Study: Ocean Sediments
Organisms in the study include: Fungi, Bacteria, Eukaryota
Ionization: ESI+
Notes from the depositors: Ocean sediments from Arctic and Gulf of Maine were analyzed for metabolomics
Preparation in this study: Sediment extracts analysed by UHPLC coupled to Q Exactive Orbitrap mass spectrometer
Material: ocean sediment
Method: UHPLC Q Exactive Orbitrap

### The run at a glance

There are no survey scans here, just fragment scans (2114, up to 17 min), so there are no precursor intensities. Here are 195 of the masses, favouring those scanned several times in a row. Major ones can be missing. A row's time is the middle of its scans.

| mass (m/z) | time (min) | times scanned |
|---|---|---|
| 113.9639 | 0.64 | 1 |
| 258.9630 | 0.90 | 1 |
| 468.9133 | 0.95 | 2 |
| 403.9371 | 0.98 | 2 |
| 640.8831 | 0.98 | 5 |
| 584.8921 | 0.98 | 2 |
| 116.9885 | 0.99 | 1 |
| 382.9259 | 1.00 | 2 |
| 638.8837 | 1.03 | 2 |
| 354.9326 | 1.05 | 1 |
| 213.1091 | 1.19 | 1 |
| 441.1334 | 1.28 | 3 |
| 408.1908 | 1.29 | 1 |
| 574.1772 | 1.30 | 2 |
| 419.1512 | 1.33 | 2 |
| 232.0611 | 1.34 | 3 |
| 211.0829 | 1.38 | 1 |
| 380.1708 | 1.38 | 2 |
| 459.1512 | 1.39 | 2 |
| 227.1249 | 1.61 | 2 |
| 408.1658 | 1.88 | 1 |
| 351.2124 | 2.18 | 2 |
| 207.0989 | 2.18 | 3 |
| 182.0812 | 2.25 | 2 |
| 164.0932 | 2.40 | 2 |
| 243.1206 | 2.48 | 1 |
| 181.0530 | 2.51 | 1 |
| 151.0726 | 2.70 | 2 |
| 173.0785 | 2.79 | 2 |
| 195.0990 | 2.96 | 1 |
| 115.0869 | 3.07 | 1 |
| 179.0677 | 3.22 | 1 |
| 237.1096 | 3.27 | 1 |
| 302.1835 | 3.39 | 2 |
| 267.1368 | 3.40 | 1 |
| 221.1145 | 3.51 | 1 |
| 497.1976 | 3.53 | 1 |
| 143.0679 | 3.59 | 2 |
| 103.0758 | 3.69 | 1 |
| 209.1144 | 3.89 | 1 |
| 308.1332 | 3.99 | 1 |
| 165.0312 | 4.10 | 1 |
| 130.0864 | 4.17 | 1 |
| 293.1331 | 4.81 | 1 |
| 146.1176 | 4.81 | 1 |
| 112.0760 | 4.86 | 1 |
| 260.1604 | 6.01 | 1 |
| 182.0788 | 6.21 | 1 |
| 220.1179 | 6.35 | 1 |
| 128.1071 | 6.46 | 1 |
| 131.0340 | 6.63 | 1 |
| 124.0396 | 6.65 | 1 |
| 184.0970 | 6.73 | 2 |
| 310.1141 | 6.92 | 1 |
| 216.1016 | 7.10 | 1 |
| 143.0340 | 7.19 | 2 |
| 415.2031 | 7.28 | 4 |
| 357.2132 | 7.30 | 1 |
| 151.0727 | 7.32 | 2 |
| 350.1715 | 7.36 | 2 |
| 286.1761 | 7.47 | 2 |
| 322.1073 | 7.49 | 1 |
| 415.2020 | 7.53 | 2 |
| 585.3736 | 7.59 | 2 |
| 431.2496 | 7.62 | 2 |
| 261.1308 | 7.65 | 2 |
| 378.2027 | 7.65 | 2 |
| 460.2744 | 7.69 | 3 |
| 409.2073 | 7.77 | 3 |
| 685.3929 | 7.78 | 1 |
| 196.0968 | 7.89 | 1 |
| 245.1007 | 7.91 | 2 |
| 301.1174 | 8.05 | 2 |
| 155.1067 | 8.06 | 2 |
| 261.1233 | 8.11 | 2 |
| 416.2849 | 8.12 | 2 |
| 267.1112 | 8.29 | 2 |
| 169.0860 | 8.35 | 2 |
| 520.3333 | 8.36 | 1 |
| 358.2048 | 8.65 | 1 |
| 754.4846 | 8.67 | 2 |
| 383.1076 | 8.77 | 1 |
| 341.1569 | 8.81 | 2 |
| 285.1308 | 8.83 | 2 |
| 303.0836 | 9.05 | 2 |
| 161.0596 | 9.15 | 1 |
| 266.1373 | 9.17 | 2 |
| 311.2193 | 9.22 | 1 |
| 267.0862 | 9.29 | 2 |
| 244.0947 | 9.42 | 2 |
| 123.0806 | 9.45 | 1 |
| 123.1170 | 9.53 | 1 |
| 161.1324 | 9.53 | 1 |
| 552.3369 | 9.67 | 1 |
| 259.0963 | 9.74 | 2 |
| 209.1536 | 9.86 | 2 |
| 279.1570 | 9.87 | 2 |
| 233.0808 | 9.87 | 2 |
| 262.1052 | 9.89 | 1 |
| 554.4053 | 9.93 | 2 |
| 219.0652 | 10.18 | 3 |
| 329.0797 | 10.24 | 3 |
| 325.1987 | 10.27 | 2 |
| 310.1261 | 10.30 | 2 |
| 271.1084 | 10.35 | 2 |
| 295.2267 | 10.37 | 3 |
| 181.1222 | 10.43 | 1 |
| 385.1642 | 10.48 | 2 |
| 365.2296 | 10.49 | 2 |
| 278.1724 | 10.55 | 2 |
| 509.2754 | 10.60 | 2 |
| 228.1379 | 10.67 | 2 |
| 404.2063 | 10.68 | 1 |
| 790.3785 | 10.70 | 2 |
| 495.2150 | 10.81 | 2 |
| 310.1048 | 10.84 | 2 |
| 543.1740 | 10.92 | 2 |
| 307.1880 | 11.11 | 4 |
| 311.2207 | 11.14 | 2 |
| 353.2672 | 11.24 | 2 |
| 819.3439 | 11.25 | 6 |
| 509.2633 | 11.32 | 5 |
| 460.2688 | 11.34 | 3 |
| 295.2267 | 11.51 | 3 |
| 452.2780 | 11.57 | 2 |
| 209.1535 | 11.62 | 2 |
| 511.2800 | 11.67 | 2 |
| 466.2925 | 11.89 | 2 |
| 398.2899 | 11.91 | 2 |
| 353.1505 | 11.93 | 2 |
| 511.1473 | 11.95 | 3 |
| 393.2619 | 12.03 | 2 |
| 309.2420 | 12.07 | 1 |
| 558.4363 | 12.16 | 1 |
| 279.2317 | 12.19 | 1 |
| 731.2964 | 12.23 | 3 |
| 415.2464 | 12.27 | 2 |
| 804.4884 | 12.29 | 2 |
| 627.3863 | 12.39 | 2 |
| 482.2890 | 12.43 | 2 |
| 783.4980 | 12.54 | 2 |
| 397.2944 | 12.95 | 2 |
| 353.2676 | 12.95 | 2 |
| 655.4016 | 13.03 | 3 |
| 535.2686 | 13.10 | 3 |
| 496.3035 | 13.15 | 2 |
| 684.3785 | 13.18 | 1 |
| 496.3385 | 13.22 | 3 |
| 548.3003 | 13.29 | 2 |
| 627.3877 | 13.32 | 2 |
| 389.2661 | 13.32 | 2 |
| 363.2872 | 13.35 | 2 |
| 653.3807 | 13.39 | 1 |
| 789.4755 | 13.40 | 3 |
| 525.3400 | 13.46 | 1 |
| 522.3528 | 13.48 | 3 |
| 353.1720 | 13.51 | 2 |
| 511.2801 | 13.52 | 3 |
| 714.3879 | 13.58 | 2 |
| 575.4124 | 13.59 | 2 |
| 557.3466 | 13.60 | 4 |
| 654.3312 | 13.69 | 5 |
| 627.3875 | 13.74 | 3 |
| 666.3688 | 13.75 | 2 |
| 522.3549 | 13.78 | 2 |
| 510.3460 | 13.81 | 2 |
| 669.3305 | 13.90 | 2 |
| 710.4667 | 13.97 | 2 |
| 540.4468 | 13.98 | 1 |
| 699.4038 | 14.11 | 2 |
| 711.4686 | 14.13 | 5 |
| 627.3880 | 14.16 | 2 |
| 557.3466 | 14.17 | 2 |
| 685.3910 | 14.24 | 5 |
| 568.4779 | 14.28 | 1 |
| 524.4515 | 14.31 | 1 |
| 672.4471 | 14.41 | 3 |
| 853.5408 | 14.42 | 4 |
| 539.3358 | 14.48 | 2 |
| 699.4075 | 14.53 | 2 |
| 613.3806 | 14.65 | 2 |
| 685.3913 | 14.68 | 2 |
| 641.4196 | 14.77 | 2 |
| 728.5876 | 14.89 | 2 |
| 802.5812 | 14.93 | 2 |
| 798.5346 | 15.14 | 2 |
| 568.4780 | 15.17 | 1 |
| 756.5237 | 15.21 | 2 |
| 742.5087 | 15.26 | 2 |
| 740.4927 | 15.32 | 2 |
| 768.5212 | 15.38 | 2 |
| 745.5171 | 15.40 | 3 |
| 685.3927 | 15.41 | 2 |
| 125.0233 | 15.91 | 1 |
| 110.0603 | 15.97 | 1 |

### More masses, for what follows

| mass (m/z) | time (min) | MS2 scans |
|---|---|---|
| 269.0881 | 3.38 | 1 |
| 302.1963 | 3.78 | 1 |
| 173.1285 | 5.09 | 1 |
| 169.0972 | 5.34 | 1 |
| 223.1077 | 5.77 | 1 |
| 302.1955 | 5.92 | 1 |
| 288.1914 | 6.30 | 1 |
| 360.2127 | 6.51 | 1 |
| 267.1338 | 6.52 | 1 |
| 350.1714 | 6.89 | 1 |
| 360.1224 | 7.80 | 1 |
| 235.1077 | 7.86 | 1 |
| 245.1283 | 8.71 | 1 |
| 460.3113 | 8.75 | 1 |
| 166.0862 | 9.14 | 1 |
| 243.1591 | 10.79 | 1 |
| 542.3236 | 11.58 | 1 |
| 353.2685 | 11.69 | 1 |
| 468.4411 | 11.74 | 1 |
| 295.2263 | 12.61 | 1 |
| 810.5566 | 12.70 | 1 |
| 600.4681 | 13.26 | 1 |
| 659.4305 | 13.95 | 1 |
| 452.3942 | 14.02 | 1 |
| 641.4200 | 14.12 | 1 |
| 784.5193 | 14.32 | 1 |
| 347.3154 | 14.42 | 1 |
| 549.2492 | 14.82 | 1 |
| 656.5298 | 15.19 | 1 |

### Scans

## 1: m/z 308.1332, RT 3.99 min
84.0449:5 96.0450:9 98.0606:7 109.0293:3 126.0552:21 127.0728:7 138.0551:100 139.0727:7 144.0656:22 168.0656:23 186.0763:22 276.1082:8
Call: Tentatively COC1OC(CO)C(O)C(OC(C)C(=O)O)C1NC(C)=O or a related isomer (C12H21NO8, [M+H]+). (p = 0.52).
Ranked candidates for C12H21NO8 [M+H]+: COC1OC(CO)C(O)C(OC(C)C(=O)O)C1NC(C)=O 29%; not listed 71%
Peak formulas, by exact mass: m/z 276.1082 C11H18NO7+; m/z 186.0763 C8H12NO4+; m/z 168.0656 C8H10NO3+; m/z 144.0656 C6H10NO3+; m/z 138.0551 C7H8NO2+; m/z 126.0552 C6H8NO2+; m/z 98.0606 C5H8NO+; m/z 96.0450 C5H6NO+; m/z 84.0449 C4H6NO+

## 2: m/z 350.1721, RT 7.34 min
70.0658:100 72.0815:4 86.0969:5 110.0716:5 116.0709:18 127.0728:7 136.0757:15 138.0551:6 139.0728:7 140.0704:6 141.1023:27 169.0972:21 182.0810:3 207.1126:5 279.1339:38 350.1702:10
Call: [M+H]+ of C17H23N3O5; probably Ala-Pro-Tyr, CC(N)C(=O)N1CCCC1C(=O)NC(Cc1ccc(O)cc1)C(=O)O or a near isomer. (p = 0.73).
Peak formulas, by exact mass: m/z 350.1702 precursor; m/z 279.1339 C14H19N2O4+; m/z 207.1126 C11H15N2O2+; m/z 169.0972 C8H13N2O2+; m/z 141.1023 C7H13N2O+; m/z 140.0704 C7H10NO2+; m/z 138.0551 C7H8NO2+; m/z 136.0757 C8H10NO+; m/z 116.0709 C5H10NO2+; m/z 110.0716 C5H8N3+; m/z 86.0969 C5H12N+; m/z 70.0658 C4H8N+

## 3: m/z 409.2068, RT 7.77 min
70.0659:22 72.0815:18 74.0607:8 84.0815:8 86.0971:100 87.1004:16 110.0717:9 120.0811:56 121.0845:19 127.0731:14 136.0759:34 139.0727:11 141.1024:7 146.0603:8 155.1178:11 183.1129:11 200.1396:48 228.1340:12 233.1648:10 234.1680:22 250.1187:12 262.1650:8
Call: Tentatively Leu-Tyr-Asn, CC(C)CC(N)C(=O)NC(Cc1ccc(O)cc1)C(=O)NC(CC(N)=O)C(=O)O or a related isomer (C19H28N4O6, [M+H]+). (p = 0.51). Likely class: Polypeptides.
Peak formulas, by exact mass: m/z 262.1650 C12H24NO5+; m/z 250.1187 C12H16N3O3+; m/z 233.1648 C14H21N2O+; m/z 228.1340 C10H18N3O3+; m/z 200.1396 C9H18N3O2+; m/z 183.1129 C9H15N2O2+; m/z 155.1178 C8H15N2O+; m/z 146.0603 C9H8NO+; m/z 141.1024 C7H13N2O+; m/z 136.0759 C8H10NO+; m/z 120.0811 C8H10N+; m/z 110.0717 C5H8N3+; m/z 86.0971 C5H12N+; m/z 84.0815 C5H10N+; m/z 74.0607 C3H8NO+; m/z 72.0815 C4H10N+; m/z 70.0659 C4H8N+

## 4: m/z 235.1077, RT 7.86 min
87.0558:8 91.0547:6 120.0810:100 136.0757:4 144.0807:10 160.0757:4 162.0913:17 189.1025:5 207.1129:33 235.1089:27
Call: Tentatively CYCLO(-PHE-SER), O=C1NC(Cc2ccccc2)C(=O)NC1CO or a related isomer (C12H14N2O3, [M+H]+). (p = 0.61).
Peak formulas, by exact mass: m/z 235.1089 precursor; m/z 207.1129 C11H15N2O2+; m/z 189.1025 C11H13N2O+; m/z 162.0913 C10H12NO+; m/z 160.0757 C10H10NO+; m/z 144.0807 C10H10N+; m/z 136.0757 C8H10NO+; m/z 120.0810 C8H10N+; m/z 91.0547 C7H7+; m/z 87.0558 C3H7N2O+

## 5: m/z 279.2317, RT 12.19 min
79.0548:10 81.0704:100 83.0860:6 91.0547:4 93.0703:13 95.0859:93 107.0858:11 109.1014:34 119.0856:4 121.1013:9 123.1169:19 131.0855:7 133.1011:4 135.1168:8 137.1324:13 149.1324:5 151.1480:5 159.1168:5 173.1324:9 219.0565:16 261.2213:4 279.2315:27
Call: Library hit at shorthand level: FA 18:3 | C18H30O2 | [M+H]+.
Peak formulas, by exact mass: m/z 279.2315 precursor; m/z 261.2213 C18H29O+; m/z 151.1480 C11H19+; m/z 149.1324 C11H17+; m/z 137.1324 C10H17+; m/z 135.1168 C10H15+; m/z 133.1011 C10H13+; m/z 131.0855 C10H11+; m/z 123.1169 C9H15+; m/z 121.1013 C9H13+; m/z 119.0856 C9H11+; m/z 109.1014 C8H13+; m/z 107.0858 C8H11+; m/z 95.0859 C7H11+; m/z 93.0703 C7H9+; m/z 91.0547 C7H7+; m/z 83.0860 C6H11+; m/z 81.0704 C6H9+; m/z 79.0548 C6H7+

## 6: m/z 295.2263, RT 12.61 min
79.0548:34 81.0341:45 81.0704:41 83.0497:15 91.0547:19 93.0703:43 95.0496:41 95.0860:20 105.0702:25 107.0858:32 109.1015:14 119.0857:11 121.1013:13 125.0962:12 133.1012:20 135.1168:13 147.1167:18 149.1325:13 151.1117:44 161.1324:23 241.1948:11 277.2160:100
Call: A weak lead: FA 18:3;O, C18H30O3, [M+H]+. (p = 0.55).
Peak formulas, by exact mass: m/z 277.2160 C18H29O2+; m/z 241.1948 C18H25+; m/z 161.1324 C12H17+; m/z 151.1117 C10H15O+; m/z 149.1325 C11H17+; m/z 147.1167 C11H15+; m/z 135.1168 C10H15+; m/z 133.1012 C10H13+; m/z 125.0962 C8H13O+; m/z 121.1013 C9H13+; m/z 119.0857 C9H11+; m/z 109.1015 C8H13+; m/z 107.0858 C8H11+; m/z 105.0702 C8H9+; m/z 95.0860 C7H11+; m/z 95.0496 C6H7O+; m/z 93.0703 C7H9+; m/z 91.0547 C7H7+; m/z 83.0497 C5H7O+; m/z 81.0704 C6H9+; m/z 81.0341 C5H5O+; m/z 79.0548 C6H7+

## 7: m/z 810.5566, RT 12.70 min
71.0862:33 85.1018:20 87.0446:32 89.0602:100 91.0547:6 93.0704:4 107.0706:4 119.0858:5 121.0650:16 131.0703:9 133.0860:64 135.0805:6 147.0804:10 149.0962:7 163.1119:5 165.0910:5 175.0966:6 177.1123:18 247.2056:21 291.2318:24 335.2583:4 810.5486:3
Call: Tentatively CCCCCCCCCc1ccc(OCCOCCOCCOCCOCCOCCOCCOCCOCCOCCOCCOCCOCCO)cc1 or a related isomer (C41H76O14, [M+NH4]+). (p = 0.52).
Ranked candidates for C41H76O14 [M+NH4]+: CCCCCCCCCc1ccc(OCCOCCOCCOCCOCCOCCOCCOCCOCCOCCOCCOCCOCCO)cc1 23%; CCCCCCC(C)(C)c1ccc(OCCOCCOCCOCCOCCOCCOCCOCCOCCOCCOCCOCCOCCO)cc1 5%; CCC(C)CCC(CC)c1ccc(OCCOCCOCCOCCOCCOCCOCCOCCOCCOCCOCCOCCOCCO)cc1 5%; CCCCCC(C)(CC)c1ccc(OCCOCCOCCOCCOCCOCCOCCOCCOCCOCCOCCOCCOCCO)cc1 3%; not listed 64%
Peak formulas, by exact mass: m/z 335.2583 C21H35O3+; m/z 291.2318 C19H31O2+; m/z 247.2056 C17H27O+; m/z 177.1123 C8H17O4+; m/z 175.0966 C8H15O4+; m/z 165.0910 C10H13O2+; m/z 163.1119 C11H15O+; m/z 149.0962 C10H13O+; m/z 147.0804 C10H11O+; m/z 135.0805 C9H11O+; m/z 133.0860 C6H13O3+; m/z 131.0703 C6H11O3+; m/z 121.0650 C8H9O+; m/z 119.0858 C9H11+; m/z 107.0706 C4H11O3+; m/z 91.0547 C7H7+; m/z 89.0602 C4H9O2+; m/z 87.0446 C4H7O2+; m/z 85.1018 C6H13+; m/z 71.0862 C5H11+

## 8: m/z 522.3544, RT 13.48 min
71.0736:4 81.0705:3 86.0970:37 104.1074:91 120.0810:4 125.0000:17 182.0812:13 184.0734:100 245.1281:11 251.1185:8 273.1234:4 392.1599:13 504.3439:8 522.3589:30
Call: Fragments are those of a lysophosphatidylcholine. Mass fits LPC 18:1, C26H52NO7P, as [M+H]+. Double-bond position and branching are not determined.
Peak formulas, by exact mass: m/z 522.3589 precursor; m/z 184.0734 C5H15NO4P+; m/z 182.0812 C9H12NO3+; m/z 125.0000 C2H6O4P+; m/z 104.1074 C5H14NO+; m/z 86.0970 C5H12N+

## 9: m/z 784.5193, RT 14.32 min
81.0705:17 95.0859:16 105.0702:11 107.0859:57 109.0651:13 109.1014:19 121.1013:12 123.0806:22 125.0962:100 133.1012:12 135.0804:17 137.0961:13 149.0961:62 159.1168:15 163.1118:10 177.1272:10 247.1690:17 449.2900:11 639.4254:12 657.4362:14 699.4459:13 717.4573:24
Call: Tentatively COC1CC(CC2CCC(C)C(C(C)C(=O)O)O2)OC2(OC(C)(C3CCC(C)(C4OC(C5OC(O)(COC(C)=O)C(C)CC5C)CC4C)O3)CC2C)C1C or a related isomer (C42H70O12, [M+NH4]+). (p = 0.52).
Ranked candidates for C42H70O12 [M+NH4]+: COC1CC(CC2CCC(C)C(C(C)C(=O)O)O2)OC2(OC(C)(C3CCC(C)(C4OC(C5OC(O)(COC(C)=O)C(C)CC5C)CC4C)O3)CC2C)C1C 22%; not listed 78%
Peak formulas, by exact mass: m/z 717.4573 C41H65O10+; m/z 699.4459 C41H63O9+; m/z 657.4362 C39H61O8+; m/z 639.4254 C39H59O7+; m/z 449.2900 C26H41O6+; m/z 247.1690 C16H23O2+; m/z 177.1272 C12H17O+; m/z 163.1118 C11H15O+; m/z 159.1168 C12H15+; m/z 149.0961 C10H13O+; m/z 137.0961 C9H13O+; m/z 135.0804 C9H11O+; m/z 133.1012 C10H13+; m/z 125.0962 C8H13O+; m/z 123.0806 C8H11O+; m/z 121.1013 C9H13+; m/z 109.1014 C8H13+; m/z 109.0651 C7H9O+; m/z 107.0859 C8H11+; m/z 105.0702 C8H9+; m/z 95.0859 C7H11+; m/z 81.0705 C6H9+

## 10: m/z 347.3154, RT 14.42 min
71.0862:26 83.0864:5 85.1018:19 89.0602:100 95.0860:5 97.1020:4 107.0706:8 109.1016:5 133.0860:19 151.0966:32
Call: [M+H]+ of C20H42O4; probably 2-[2-(2-tetradecoxyethoxy)ethoxy]ethanol, CCCCCCCCCCCCCCOCCOCCOCCO or a near isomer. (p = 0.71).
Peak formulas, by exact mass: m/z 151.0966 C6H15O4+; m/z 109.1016 C8H13+; m/z 107.0706 C4H11O3+; m/z 95.0860 C7H11+; m/z 85.1018 C6H13+; m/z 83.0864 C6H11+; m/z 71.0862 C5H11+

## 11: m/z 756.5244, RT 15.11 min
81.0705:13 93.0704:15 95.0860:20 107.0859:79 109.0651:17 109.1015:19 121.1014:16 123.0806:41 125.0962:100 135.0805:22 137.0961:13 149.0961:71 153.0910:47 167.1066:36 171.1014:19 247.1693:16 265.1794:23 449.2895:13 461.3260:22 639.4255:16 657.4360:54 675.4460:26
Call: Tentatively COCC1(O)OC(C2CC(C)C(C3(C)CCC(C4(C)CC(C)C5(OC(CC6CCC(C)C(C(C)C(=O)O)O6)CC(OC)C5C)O4)O3)O2)C(C)CC1C or a related isomer (C41H70O11, [M+NH4]+). (p = 0.52).
Peak formulas, by exact mass: m/z 675.4460 C39H63O9+; m/z 657.4360 C39H61O8+; m/z 639.4255 C39H59O7+; m/z 461.3260 C28H45O5+; m/z 449.2895 C26H41O6+; m/z 247.1693 C16H23O2+; m/z 171.1014 C9H15O3+; m/z 167.1066 C10H15O2+; m/z 153.0910 C9H13O2+; m/z 149.0961 C10H13O+; m/z 137.0961 C9H13O+; m/z 135.0805 C9H11O+; m/z 125.0962 C8H13O+; m/z 123.0806 C8H11O+; m/z 121.1014 C9H13+; m/z 109.1015 C8H13+; m/z 109.0651 C7H9O+; m/z 107.0859 C8H11+; m/z 95.0860 C7H11+; m/z 93.0704 C7H9+; m/z 81.0705 C6H9+

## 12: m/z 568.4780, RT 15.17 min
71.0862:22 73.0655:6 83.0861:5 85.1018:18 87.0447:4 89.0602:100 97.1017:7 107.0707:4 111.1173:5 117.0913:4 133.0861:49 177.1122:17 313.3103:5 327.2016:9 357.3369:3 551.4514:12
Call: Tentatively CCCCCCCCCCCCCCCCOCCOCCOCCOCCOCCOCCOCCO or a related isomer (C30H62O8, [M+NH4]+). (p = 0.70).
Peak formulas, by exact mass: m/z 551.4514 C30H63O8+; m/z 327.2016 C14H31O8+; m/z 117.0913 C6H13O2+; m/z 111.1173 C8H15+; m/z 97.1017 C7H13+; m/z 87.0447 C4H7O2+; m/z 85.1018 C6H13+; m/z 83.0861 C6H11+; m/z 73.0655 C4H9O+; m/z 71.0862 C5H11+

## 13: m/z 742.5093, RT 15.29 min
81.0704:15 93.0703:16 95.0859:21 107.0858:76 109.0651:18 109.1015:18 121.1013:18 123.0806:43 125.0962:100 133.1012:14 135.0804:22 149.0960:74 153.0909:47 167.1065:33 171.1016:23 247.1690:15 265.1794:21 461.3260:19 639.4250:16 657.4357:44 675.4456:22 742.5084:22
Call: Nigericin, COC1CC(CC2CCC(C)C(C(C)C(=O)O)O2)OC2(OC(C)(C3CCC(C)(C4OC(C5OC(O)(CO)C(C)CC5C)CC4C)O3)CC2C)C1C or a close isomer (C40H68O11, [M+NH4]+). (p = 0.93).
Ranked candidates for C40H68O11 [M+NH4]+: Nigericin, COC1CC(CC2CCC(C)C(C(C)C(=O)O)O2)OC2(OC(C)(C3CCC(C)(C4OC(C5OC(O)(CO)C(C)CC5C)CC4C)O3)CC2C)C1C 40%; Abierixin, COC1CC(CC(O)CCC(C)C=C(C)C(=O)O)OC2(OC(C)(C3CCC(C)(C4OC(C5OC(O)(CO)C(C)CC5C)CC4C)O3)CC2C)C1C 12%; CC1CC(C)C(O)(CO)OC1C1CC(C)C(C2(C)CCC(C3(C)CC(C)C4(OC(CC5CCC(C)C(C(C)C(=O)O)O5)CC(CO)C4C)O3)O2)O1 4%; not listed 44%
Peak formulas, by exact mass: m/z 742.5084 precursor; m/z 657.4357 C39H61O8+; m/z 639.4250 C39H59O7+; m/z 461.3260 C28H45O5+; m/z 247.1690 C16H23O2+; m/z 171.1016 C9H15O3+; m/z 167.1065 C10H15O2+; m/z 153.0909 C9H13O2+; m/z 149.0960 C10H13O+; m/z 135.0804 C9H11O+; m/z 133.1012 C10H13+; m/z 125.0962 C8H13O+; m/z 123.0806 C8H11O+; m/z 121.1013 C9H13+; m/z 109.1015 C8H13+; m/z 109.0651 C7H9O+; m/z 107.0858 C8H11+; m/z 95.0859 C7H11+; m/z 93.0703 C7H9+; m/z 81.0704 C6H9+

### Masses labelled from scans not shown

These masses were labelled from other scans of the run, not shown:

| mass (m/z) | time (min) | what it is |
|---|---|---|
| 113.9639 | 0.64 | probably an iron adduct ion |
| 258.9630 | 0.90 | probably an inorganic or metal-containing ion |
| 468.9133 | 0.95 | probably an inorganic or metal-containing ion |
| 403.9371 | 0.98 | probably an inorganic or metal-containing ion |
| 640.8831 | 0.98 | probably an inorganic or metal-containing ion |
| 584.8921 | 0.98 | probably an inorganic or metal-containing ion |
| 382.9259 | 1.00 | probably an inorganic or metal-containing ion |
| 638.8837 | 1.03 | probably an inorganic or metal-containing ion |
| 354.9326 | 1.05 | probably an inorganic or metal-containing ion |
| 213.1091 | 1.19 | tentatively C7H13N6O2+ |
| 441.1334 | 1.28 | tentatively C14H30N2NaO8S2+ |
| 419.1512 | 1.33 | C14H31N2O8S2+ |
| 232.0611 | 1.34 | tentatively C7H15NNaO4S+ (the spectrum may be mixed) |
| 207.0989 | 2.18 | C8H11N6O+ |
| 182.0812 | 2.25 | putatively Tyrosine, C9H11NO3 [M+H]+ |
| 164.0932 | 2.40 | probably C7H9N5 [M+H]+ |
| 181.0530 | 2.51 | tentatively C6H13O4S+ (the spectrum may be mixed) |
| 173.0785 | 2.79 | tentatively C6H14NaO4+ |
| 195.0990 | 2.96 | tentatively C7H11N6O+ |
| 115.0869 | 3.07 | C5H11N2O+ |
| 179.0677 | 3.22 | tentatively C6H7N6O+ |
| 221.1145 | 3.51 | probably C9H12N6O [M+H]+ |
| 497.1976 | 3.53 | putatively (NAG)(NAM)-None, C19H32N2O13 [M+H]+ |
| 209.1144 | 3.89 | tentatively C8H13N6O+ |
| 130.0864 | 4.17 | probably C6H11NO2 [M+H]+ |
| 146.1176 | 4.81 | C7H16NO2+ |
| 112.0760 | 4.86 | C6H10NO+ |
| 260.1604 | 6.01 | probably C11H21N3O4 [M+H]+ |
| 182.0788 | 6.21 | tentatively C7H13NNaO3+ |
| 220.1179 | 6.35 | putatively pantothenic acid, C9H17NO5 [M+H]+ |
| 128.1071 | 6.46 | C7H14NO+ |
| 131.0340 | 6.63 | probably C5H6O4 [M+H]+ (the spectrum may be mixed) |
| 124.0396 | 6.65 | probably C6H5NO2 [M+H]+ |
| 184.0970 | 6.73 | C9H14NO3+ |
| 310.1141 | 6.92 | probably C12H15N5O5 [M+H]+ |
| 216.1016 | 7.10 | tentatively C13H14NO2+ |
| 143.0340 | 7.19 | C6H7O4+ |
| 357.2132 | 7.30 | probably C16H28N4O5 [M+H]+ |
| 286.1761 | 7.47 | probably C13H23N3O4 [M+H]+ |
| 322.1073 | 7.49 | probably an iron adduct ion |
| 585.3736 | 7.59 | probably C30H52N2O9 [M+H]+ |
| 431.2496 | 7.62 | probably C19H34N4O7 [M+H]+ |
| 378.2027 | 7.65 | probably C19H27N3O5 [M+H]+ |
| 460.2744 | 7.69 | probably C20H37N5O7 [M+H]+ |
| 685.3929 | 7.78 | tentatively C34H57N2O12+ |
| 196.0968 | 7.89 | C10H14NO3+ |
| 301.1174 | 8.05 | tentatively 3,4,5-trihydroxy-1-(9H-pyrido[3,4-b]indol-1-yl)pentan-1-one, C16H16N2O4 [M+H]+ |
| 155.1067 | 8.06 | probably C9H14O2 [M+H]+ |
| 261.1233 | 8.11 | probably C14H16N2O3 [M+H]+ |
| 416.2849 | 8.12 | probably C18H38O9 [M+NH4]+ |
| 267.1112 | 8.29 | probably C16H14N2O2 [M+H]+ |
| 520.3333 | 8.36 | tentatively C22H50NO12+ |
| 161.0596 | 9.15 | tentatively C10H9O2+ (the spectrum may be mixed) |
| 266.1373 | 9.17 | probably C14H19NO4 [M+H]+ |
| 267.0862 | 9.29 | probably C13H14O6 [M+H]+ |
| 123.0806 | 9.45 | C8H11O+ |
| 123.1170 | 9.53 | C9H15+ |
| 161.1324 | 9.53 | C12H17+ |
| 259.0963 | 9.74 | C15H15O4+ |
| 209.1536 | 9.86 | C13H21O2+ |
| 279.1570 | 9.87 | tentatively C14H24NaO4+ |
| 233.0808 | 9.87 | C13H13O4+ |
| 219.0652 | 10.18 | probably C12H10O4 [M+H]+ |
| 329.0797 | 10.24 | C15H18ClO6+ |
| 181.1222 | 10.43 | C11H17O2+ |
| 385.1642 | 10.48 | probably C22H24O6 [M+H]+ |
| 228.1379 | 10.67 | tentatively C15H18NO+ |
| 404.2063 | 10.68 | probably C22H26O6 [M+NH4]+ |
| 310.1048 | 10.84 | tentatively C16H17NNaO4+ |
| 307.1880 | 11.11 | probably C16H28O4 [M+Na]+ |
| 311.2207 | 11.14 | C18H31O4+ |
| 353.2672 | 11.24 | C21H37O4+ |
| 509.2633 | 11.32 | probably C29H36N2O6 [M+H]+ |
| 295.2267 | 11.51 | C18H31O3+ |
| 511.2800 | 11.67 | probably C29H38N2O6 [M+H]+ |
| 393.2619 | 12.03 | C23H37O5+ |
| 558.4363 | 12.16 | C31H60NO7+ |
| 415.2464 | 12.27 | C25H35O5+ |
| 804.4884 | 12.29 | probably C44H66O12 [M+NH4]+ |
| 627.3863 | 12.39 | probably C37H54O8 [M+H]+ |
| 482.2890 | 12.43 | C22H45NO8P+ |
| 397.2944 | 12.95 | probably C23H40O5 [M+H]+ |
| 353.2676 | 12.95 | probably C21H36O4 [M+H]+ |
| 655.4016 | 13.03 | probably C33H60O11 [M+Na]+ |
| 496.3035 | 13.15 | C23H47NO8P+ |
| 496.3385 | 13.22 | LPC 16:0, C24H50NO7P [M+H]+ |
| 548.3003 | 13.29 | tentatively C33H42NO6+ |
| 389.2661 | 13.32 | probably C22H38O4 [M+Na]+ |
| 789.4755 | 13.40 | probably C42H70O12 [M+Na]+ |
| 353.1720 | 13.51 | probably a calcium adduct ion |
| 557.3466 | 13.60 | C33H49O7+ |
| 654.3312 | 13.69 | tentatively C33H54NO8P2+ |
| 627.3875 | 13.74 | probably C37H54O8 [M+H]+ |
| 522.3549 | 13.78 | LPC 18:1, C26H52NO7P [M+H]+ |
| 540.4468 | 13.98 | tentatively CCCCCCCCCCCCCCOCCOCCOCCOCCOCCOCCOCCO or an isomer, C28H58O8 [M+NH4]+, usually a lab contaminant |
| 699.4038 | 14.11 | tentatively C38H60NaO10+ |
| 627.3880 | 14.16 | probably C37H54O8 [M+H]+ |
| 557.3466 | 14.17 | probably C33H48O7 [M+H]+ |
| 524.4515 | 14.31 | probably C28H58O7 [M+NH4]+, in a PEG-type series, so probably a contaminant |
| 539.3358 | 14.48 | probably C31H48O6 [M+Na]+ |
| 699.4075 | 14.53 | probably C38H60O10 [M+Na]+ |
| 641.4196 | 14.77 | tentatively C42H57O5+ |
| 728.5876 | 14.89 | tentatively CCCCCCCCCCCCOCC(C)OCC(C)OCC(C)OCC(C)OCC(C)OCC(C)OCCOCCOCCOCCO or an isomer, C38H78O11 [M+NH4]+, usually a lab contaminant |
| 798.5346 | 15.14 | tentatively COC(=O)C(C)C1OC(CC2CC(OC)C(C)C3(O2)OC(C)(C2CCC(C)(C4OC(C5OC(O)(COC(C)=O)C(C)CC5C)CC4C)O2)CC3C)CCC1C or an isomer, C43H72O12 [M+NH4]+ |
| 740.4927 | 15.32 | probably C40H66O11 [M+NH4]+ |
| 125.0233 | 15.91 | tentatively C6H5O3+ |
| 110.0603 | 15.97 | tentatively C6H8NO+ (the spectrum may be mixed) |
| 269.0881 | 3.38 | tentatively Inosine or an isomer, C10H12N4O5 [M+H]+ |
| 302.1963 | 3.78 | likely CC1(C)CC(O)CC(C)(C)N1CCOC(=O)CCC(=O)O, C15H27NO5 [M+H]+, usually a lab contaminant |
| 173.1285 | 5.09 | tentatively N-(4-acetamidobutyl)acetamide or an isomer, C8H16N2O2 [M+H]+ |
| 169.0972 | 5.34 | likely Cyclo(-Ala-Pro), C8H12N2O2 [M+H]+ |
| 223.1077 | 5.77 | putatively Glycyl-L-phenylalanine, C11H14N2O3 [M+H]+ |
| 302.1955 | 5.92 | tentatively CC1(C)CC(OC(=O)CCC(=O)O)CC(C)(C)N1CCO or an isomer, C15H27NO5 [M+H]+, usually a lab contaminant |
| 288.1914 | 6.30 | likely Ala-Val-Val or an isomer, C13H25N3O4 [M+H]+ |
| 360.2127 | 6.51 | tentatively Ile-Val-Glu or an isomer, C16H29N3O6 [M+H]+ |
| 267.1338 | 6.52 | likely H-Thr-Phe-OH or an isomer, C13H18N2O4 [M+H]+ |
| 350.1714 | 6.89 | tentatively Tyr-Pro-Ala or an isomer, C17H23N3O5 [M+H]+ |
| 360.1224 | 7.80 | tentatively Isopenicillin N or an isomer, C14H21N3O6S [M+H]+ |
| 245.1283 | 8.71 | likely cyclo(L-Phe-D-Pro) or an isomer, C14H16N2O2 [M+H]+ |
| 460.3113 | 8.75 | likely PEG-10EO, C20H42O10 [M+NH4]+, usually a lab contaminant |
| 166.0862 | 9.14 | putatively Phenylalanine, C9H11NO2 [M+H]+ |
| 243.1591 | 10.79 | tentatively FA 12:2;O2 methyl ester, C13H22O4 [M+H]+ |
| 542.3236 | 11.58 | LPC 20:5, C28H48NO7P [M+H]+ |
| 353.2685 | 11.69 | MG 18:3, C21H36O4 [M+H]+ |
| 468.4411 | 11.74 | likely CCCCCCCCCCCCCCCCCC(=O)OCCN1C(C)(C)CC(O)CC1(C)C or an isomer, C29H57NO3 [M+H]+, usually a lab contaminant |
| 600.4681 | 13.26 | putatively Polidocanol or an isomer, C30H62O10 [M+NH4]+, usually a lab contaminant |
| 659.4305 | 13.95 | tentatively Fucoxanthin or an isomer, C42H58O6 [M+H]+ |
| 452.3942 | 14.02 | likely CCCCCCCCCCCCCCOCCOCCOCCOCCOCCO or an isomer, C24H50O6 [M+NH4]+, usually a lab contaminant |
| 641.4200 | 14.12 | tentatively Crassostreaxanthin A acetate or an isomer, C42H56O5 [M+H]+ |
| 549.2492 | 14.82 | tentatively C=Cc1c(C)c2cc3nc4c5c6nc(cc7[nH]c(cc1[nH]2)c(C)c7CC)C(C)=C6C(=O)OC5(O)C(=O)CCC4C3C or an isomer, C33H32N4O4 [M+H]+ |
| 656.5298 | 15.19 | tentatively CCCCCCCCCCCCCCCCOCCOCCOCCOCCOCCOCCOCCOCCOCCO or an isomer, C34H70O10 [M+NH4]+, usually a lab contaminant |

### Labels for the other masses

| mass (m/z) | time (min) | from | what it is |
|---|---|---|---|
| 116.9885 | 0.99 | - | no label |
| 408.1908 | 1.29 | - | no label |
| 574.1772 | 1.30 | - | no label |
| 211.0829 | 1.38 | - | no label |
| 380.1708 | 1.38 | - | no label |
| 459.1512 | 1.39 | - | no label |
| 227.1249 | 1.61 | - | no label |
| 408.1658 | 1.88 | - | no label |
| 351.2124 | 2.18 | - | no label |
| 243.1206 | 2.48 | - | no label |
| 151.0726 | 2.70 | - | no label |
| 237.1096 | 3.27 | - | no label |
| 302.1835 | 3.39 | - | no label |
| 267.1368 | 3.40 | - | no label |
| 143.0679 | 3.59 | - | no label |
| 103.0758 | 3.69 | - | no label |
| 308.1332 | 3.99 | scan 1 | tentatively COC1OC(CO)C(O)C(OC(C)C(=O)O)C1NC(C)=O or an isomer, C12H21NO8 [M+H]+ |
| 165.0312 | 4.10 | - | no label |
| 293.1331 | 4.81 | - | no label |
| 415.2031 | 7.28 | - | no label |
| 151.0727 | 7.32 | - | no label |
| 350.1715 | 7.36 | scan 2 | likely Ala-Pro-Tyr or an isomer, C17H23N3O5 [M+H]+ |
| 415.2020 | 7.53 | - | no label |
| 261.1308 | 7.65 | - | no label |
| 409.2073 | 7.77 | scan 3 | tentatively Leu-Tyr-Asn or an isomer, C19H28N4O6 [M+H]+ |
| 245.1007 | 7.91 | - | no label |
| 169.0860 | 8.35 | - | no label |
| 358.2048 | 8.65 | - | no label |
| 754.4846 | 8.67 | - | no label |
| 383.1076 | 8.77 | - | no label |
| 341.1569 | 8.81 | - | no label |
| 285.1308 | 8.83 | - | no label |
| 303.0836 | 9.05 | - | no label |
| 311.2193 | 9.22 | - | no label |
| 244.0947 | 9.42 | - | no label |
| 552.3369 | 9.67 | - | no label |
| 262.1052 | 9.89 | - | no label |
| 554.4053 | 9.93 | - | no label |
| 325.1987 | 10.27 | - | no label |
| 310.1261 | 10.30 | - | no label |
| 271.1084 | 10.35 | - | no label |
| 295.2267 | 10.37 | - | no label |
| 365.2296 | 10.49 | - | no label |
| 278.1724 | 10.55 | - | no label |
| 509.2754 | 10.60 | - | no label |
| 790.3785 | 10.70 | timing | probably [2M+NH4]+ of the molecule that gives 404.2063 (C22H26O6) |
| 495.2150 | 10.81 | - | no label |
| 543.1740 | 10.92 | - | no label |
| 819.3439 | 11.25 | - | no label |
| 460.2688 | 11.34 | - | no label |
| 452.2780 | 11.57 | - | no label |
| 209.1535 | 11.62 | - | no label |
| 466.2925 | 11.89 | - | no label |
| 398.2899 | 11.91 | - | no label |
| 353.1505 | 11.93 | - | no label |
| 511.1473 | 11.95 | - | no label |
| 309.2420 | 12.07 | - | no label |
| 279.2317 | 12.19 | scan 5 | putatively FA 18:3, C18H30O2 [M+H]+ |
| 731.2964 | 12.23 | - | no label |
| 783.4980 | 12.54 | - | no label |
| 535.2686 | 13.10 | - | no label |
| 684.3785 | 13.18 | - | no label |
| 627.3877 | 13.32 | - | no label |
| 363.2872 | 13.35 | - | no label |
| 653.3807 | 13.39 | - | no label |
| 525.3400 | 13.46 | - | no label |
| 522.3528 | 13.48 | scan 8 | LPC 18:1, C26H52NO7P [M+H]+ |
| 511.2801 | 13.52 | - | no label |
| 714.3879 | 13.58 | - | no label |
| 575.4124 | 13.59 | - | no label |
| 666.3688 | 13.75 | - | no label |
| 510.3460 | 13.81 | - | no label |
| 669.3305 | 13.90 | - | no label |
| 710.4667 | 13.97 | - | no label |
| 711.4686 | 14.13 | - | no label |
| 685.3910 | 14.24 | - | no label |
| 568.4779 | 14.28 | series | likely an ethoxylated polymer, in a series 44.026 Da apart in neutral mass |
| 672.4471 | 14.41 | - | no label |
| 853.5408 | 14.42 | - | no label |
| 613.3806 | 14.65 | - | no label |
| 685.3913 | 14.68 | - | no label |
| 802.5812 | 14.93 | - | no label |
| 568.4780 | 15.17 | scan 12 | tentatively CCCCCCCCCCCCCCCCOCCOCCOCCOCCOCCOCCOCCO or an isomer, C30H62O8 [M+NH4]+, usually a lab contaminant |
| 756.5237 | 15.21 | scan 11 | tentatively COCC1(O)OC(C2CC(C)C(C3(C)CCC(C4(C)CC(C)C5(OC(CC6CCC(C)C(C(C)C(=O)O)O6)CC(OC)C5C)O4)O3)O2)C(C)CC1C or an isomer, C41H70O11 [M+NH4]+ |
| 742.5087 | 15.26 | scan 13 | Nigericin or an isomer, C40H68O11 [M+NH4]+ |
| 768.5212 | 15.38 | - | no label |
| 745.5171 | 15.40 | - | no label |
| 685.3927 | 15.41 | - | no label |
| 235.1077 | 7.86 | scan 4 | tentatively CYCLO(-PHE-SER) or an isomer, C12H14N2O3 [M+H]+ |
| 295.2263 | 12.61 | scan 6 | tentatively FA 18:3;O, C18H30O3 [M+H]+ |
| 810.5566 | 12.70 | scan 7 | tentatively CCCCCCCCCc1ccc(OCCOCCOCCOCCOCCOCCOCCOCCOCCOCCOCCOCCOCCO)cc1 or an isomer, C41H76O14 [M+NH4]+, usually a lab contaminant |
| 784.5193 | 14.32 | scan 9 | tentatively COC1CC(CC2CCC(C)C(C(C)C(=O)O)O2)OC2(OC(C)(C3CCC(C)(C4OC(C5OC(O)(COC(C)=O)C(C)CC5C)CC4C)O3)CC2C)C1C or an isomer, C42H70O12 [M+NH4]+ |
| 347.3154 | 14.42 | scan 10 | likely 2-[2-(2-tetradecoxyethoxy)ethoxy]ethanol or an isomer, C20H42O4 [M+H]+, usually a lab contaminant |

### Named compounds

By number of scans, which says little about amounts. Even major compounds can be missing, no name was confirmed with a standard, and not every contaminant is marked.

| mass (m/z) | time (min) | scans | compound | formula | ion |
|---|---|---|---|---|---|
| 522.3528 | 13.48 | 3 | LPC 18:1 | C26H52NO7P | [M+H]+ |
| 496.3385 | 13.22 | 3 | LPC 16:0 | C24H50NO7P | [M+H]+ |
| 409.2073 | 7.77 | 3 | tentatively Leu-Tyr-Asn or an isomer | C19H28N4O6 | [M+H]+ |
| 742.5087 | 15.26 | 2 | Nigericin or an isomer | C40H68O11 | [M+NH4]+ |
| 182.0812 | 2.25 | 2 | putatively Tyrosine | C9H11NO3 | [M+H]+ |
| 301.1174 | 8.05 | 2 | tentatively 3,4,5-trihydroxy-1-(9H-pyrido[3,4-b]indol-1-yl)pentan-1-one | C16H16N2O4 | [M+H]+ |
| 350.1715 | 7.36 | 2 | likely Ala-Pro-Tyr or an isomer | C17H23N3O5 | [M+H]+ |
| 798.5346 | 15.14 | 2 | tentatively COC(=O)C(C)C1OC(CC2CC(OC)C(C)C3(O2)OC(C)(C2CCC(C)(C4OC(C5OC(O)(COC(C)=O)C(C)CC5C)CC4C)O2)CC3C)CCC1C or an isomer | C43H72O12 | [M+NH4]+ |
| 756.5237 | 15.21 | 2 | tentatively COCC1(O)OC(C2CC(C)C(C3(C)CCC(C4(C)CC(C)C5(OC(CC6CCC(C)C(C(C)C(=O)O)O6)CC(OC)C5C)O4)O3)O2)C(C)CC1C or an isomer | C41H70O11 | [M+NH4]+ |
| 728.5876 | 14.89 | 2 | tentatively CCCCCCCCCCCCOCC(C)OCC(C)OCC(C)OCC(C)OCC(C)OCC(C)OCCOCCOCCOCCO or an isomer, usually a lab contaminant | C38H78O11 | [M+NH4]+ |
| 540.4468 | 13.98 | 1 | tentatively CCCCCCCCCCCCCCOCCOCCOCCOCCOCCOCCOCCO or an isomer, usually a lab contaminant | C28H58O8 | [M+NH4]+ |
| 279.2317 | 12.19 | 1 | putatively FA 18:3 | C18H30O2 | [M+H]+ |
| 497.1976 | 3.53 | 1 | putatively (NAG)(NAM)-None | C19H32N2O13 | [M+H]+ |
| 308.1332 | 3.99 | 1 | tentatively COC1OC(CO)C(O)C(OC(C)C(=O)O)C1NC(C)=O or an isomer | C12H21NO8 | [M+H]+ |
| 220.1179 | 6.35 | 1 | putatively pantothenic acid | C9H17NO5 | [M+H]+ |
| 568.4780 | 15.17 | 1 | tentatively CCCCCCCCCCCCCCCCOCCOCCOCCOCCOCCOCCOCCO or an isomer, usually a lab contaminant | C30H62O8 | [M+NH4]+ |
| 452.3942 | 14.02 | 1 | likely CCCCCCCCCCCCCCOCCOCCOCCOCCOCCO or an isomer, usually a lab contaminant | C24H50O6 | [M+NH4]+ |
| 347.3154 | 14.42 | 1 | likely 2-[2-(2-tetradecoxyethoxy)ethoxy]ethanol or an isomer, usually a lab contaminant | C20H42O4 | [M+H]+ |
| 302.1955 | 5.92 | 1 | tentatively CC1(C)CC(OC(=O)CCC(=O)O)CC(C)(C)N1CCO or an isomer, usually a lab contaminant | C15H27NO5 | [M+H]+ |
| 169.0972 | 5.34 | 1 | likely Cyclo(-Ala-Pro) | C8H12N2O2 | [M+H]+ |
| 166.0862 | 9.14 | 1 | putatively Phenylalanine | C9H11NO2 | [M+H]+ |
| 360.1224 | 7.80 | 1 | tentatively Isopenicillin N or an isomer | C14H21N3O6S | [M+H]+ |
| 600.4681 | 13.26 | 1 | putatively Polidocanol or an isomer, usually a lab contaminant | C30H62O10 | [M+NH4]+ |
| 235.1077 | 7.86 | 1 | tentatively CYCLO(-PHE-SER) or an isomer | C12H14N2O3 | [M+H]+ |
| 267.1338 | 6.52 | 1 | likely H-Thr-Phe-OH or an isomer | C13H18N2O4 | [M+H]+ |
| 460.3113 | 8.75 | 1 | likely PEG-10EO, usually a lab contaminant | C20H42O10 | [M+NH4]+ |
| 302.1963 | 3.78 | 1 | likely CC1(C)CC(O)CC(C)(C)N1CCOC(=O)CCC(=O)O, usually a lab contaminant | C15H27NO5 | [M+H]+ |
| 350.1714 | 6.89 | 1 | tentatively Tyr-Pro-Ala or an isomer | C17H23N3O5 | [M+H]+ |
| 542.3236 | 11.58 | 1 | LPC 20:5 | C28H48NO7P | [M+H]+ |
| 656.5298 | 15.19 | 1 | tentatively CCCCCCCCCCCCCCCCOCCOCCOCCOCCOCCOCCOCCOCCOCCO or an isomer, usually a lab contaminant | C34H70O10 | [M+NH4]+ |
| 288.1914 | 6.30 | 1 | likely Ala-Val-Val or an isomer | C13H25N3O4 | [M+H]+ |
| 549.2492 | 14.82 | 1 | tentatively C=Cc1c(C)c2cc3nc4c5c6nc(cc7[nH]c(cc1[nH]2)c(C)c7CC)C(C)=C6C(=O)OC5(O)C(=O)CCC4C3C or an isomer | C33H32N4O4 | [M+H]+ |
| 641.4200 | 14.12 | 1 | tentatively Crassostreaxanthin A acetate or an isomer | C42H56O5 | [M+H]+ |
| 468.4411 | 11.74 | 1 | likely CCCCCCCCCCCCCCCCCC(=O)OCCN1C(C)(C)CC(O)CC1(C)C or an isomer, usually a lab contaminant | C29H57NO3 | [M+H]+ |
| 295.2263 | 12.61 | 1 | tentatively FA 18:3;O | C18H30O3 | [M+H]+ |
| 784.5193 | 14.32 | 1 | tentatively COC1CC(CC2CCC(C)C(C(C)C(=O)O)O2)OC2(OC(C)(C3CCC(C)(C4OC(C5OC(O)(COC(C)=O)C(C)CC5C)CC4C)O3)CC2C)C1C or an isomer | C42H70O12 | [M+NH4]+ |
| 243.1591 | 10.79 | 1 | tentatively FA 12:2;O2 methyl ester | C13H22O4 | [M+H]+ |
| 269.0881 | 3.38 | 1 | tentatively Inosine or an isomer | C10H12N4O5 | [M+H]+ |
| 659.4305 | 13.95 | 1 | tentatively Fucoxanthin or an isomer | C42H58O6 | [M+H]+ |
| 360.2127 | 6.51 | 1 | tentatively Ile-Val-Glu or an isomer | C16H29N3O6 | [M+H]+ |
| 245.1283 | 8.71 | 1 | likely cyclo(L-Phe-D-Pro) or an isomer | C14H16N2O2 | [M+H]+ |
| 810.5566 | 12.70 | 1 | tentatively CCCCCCCCCc1ccc(OCCOCCOCCOCCOCCOCCOCCOCCOCCOCCOCCOCCOCCO)cc1 or an isomer, usually a lab contaminant | C41H76O14 | [M+NH4]+ |
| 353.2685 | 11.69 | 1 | MG 18:3 | C21H36O4 | [M+H]+ |
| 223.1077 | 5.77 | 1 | putatively Glycyl-L-phenylalanine | C11H14N2O3 | [M+H]+ |
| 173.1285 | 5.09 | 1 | tentatively N-(4-acetamidobutyl)acetamide or an isomer | C8H16N2O2 | [M+H]+ |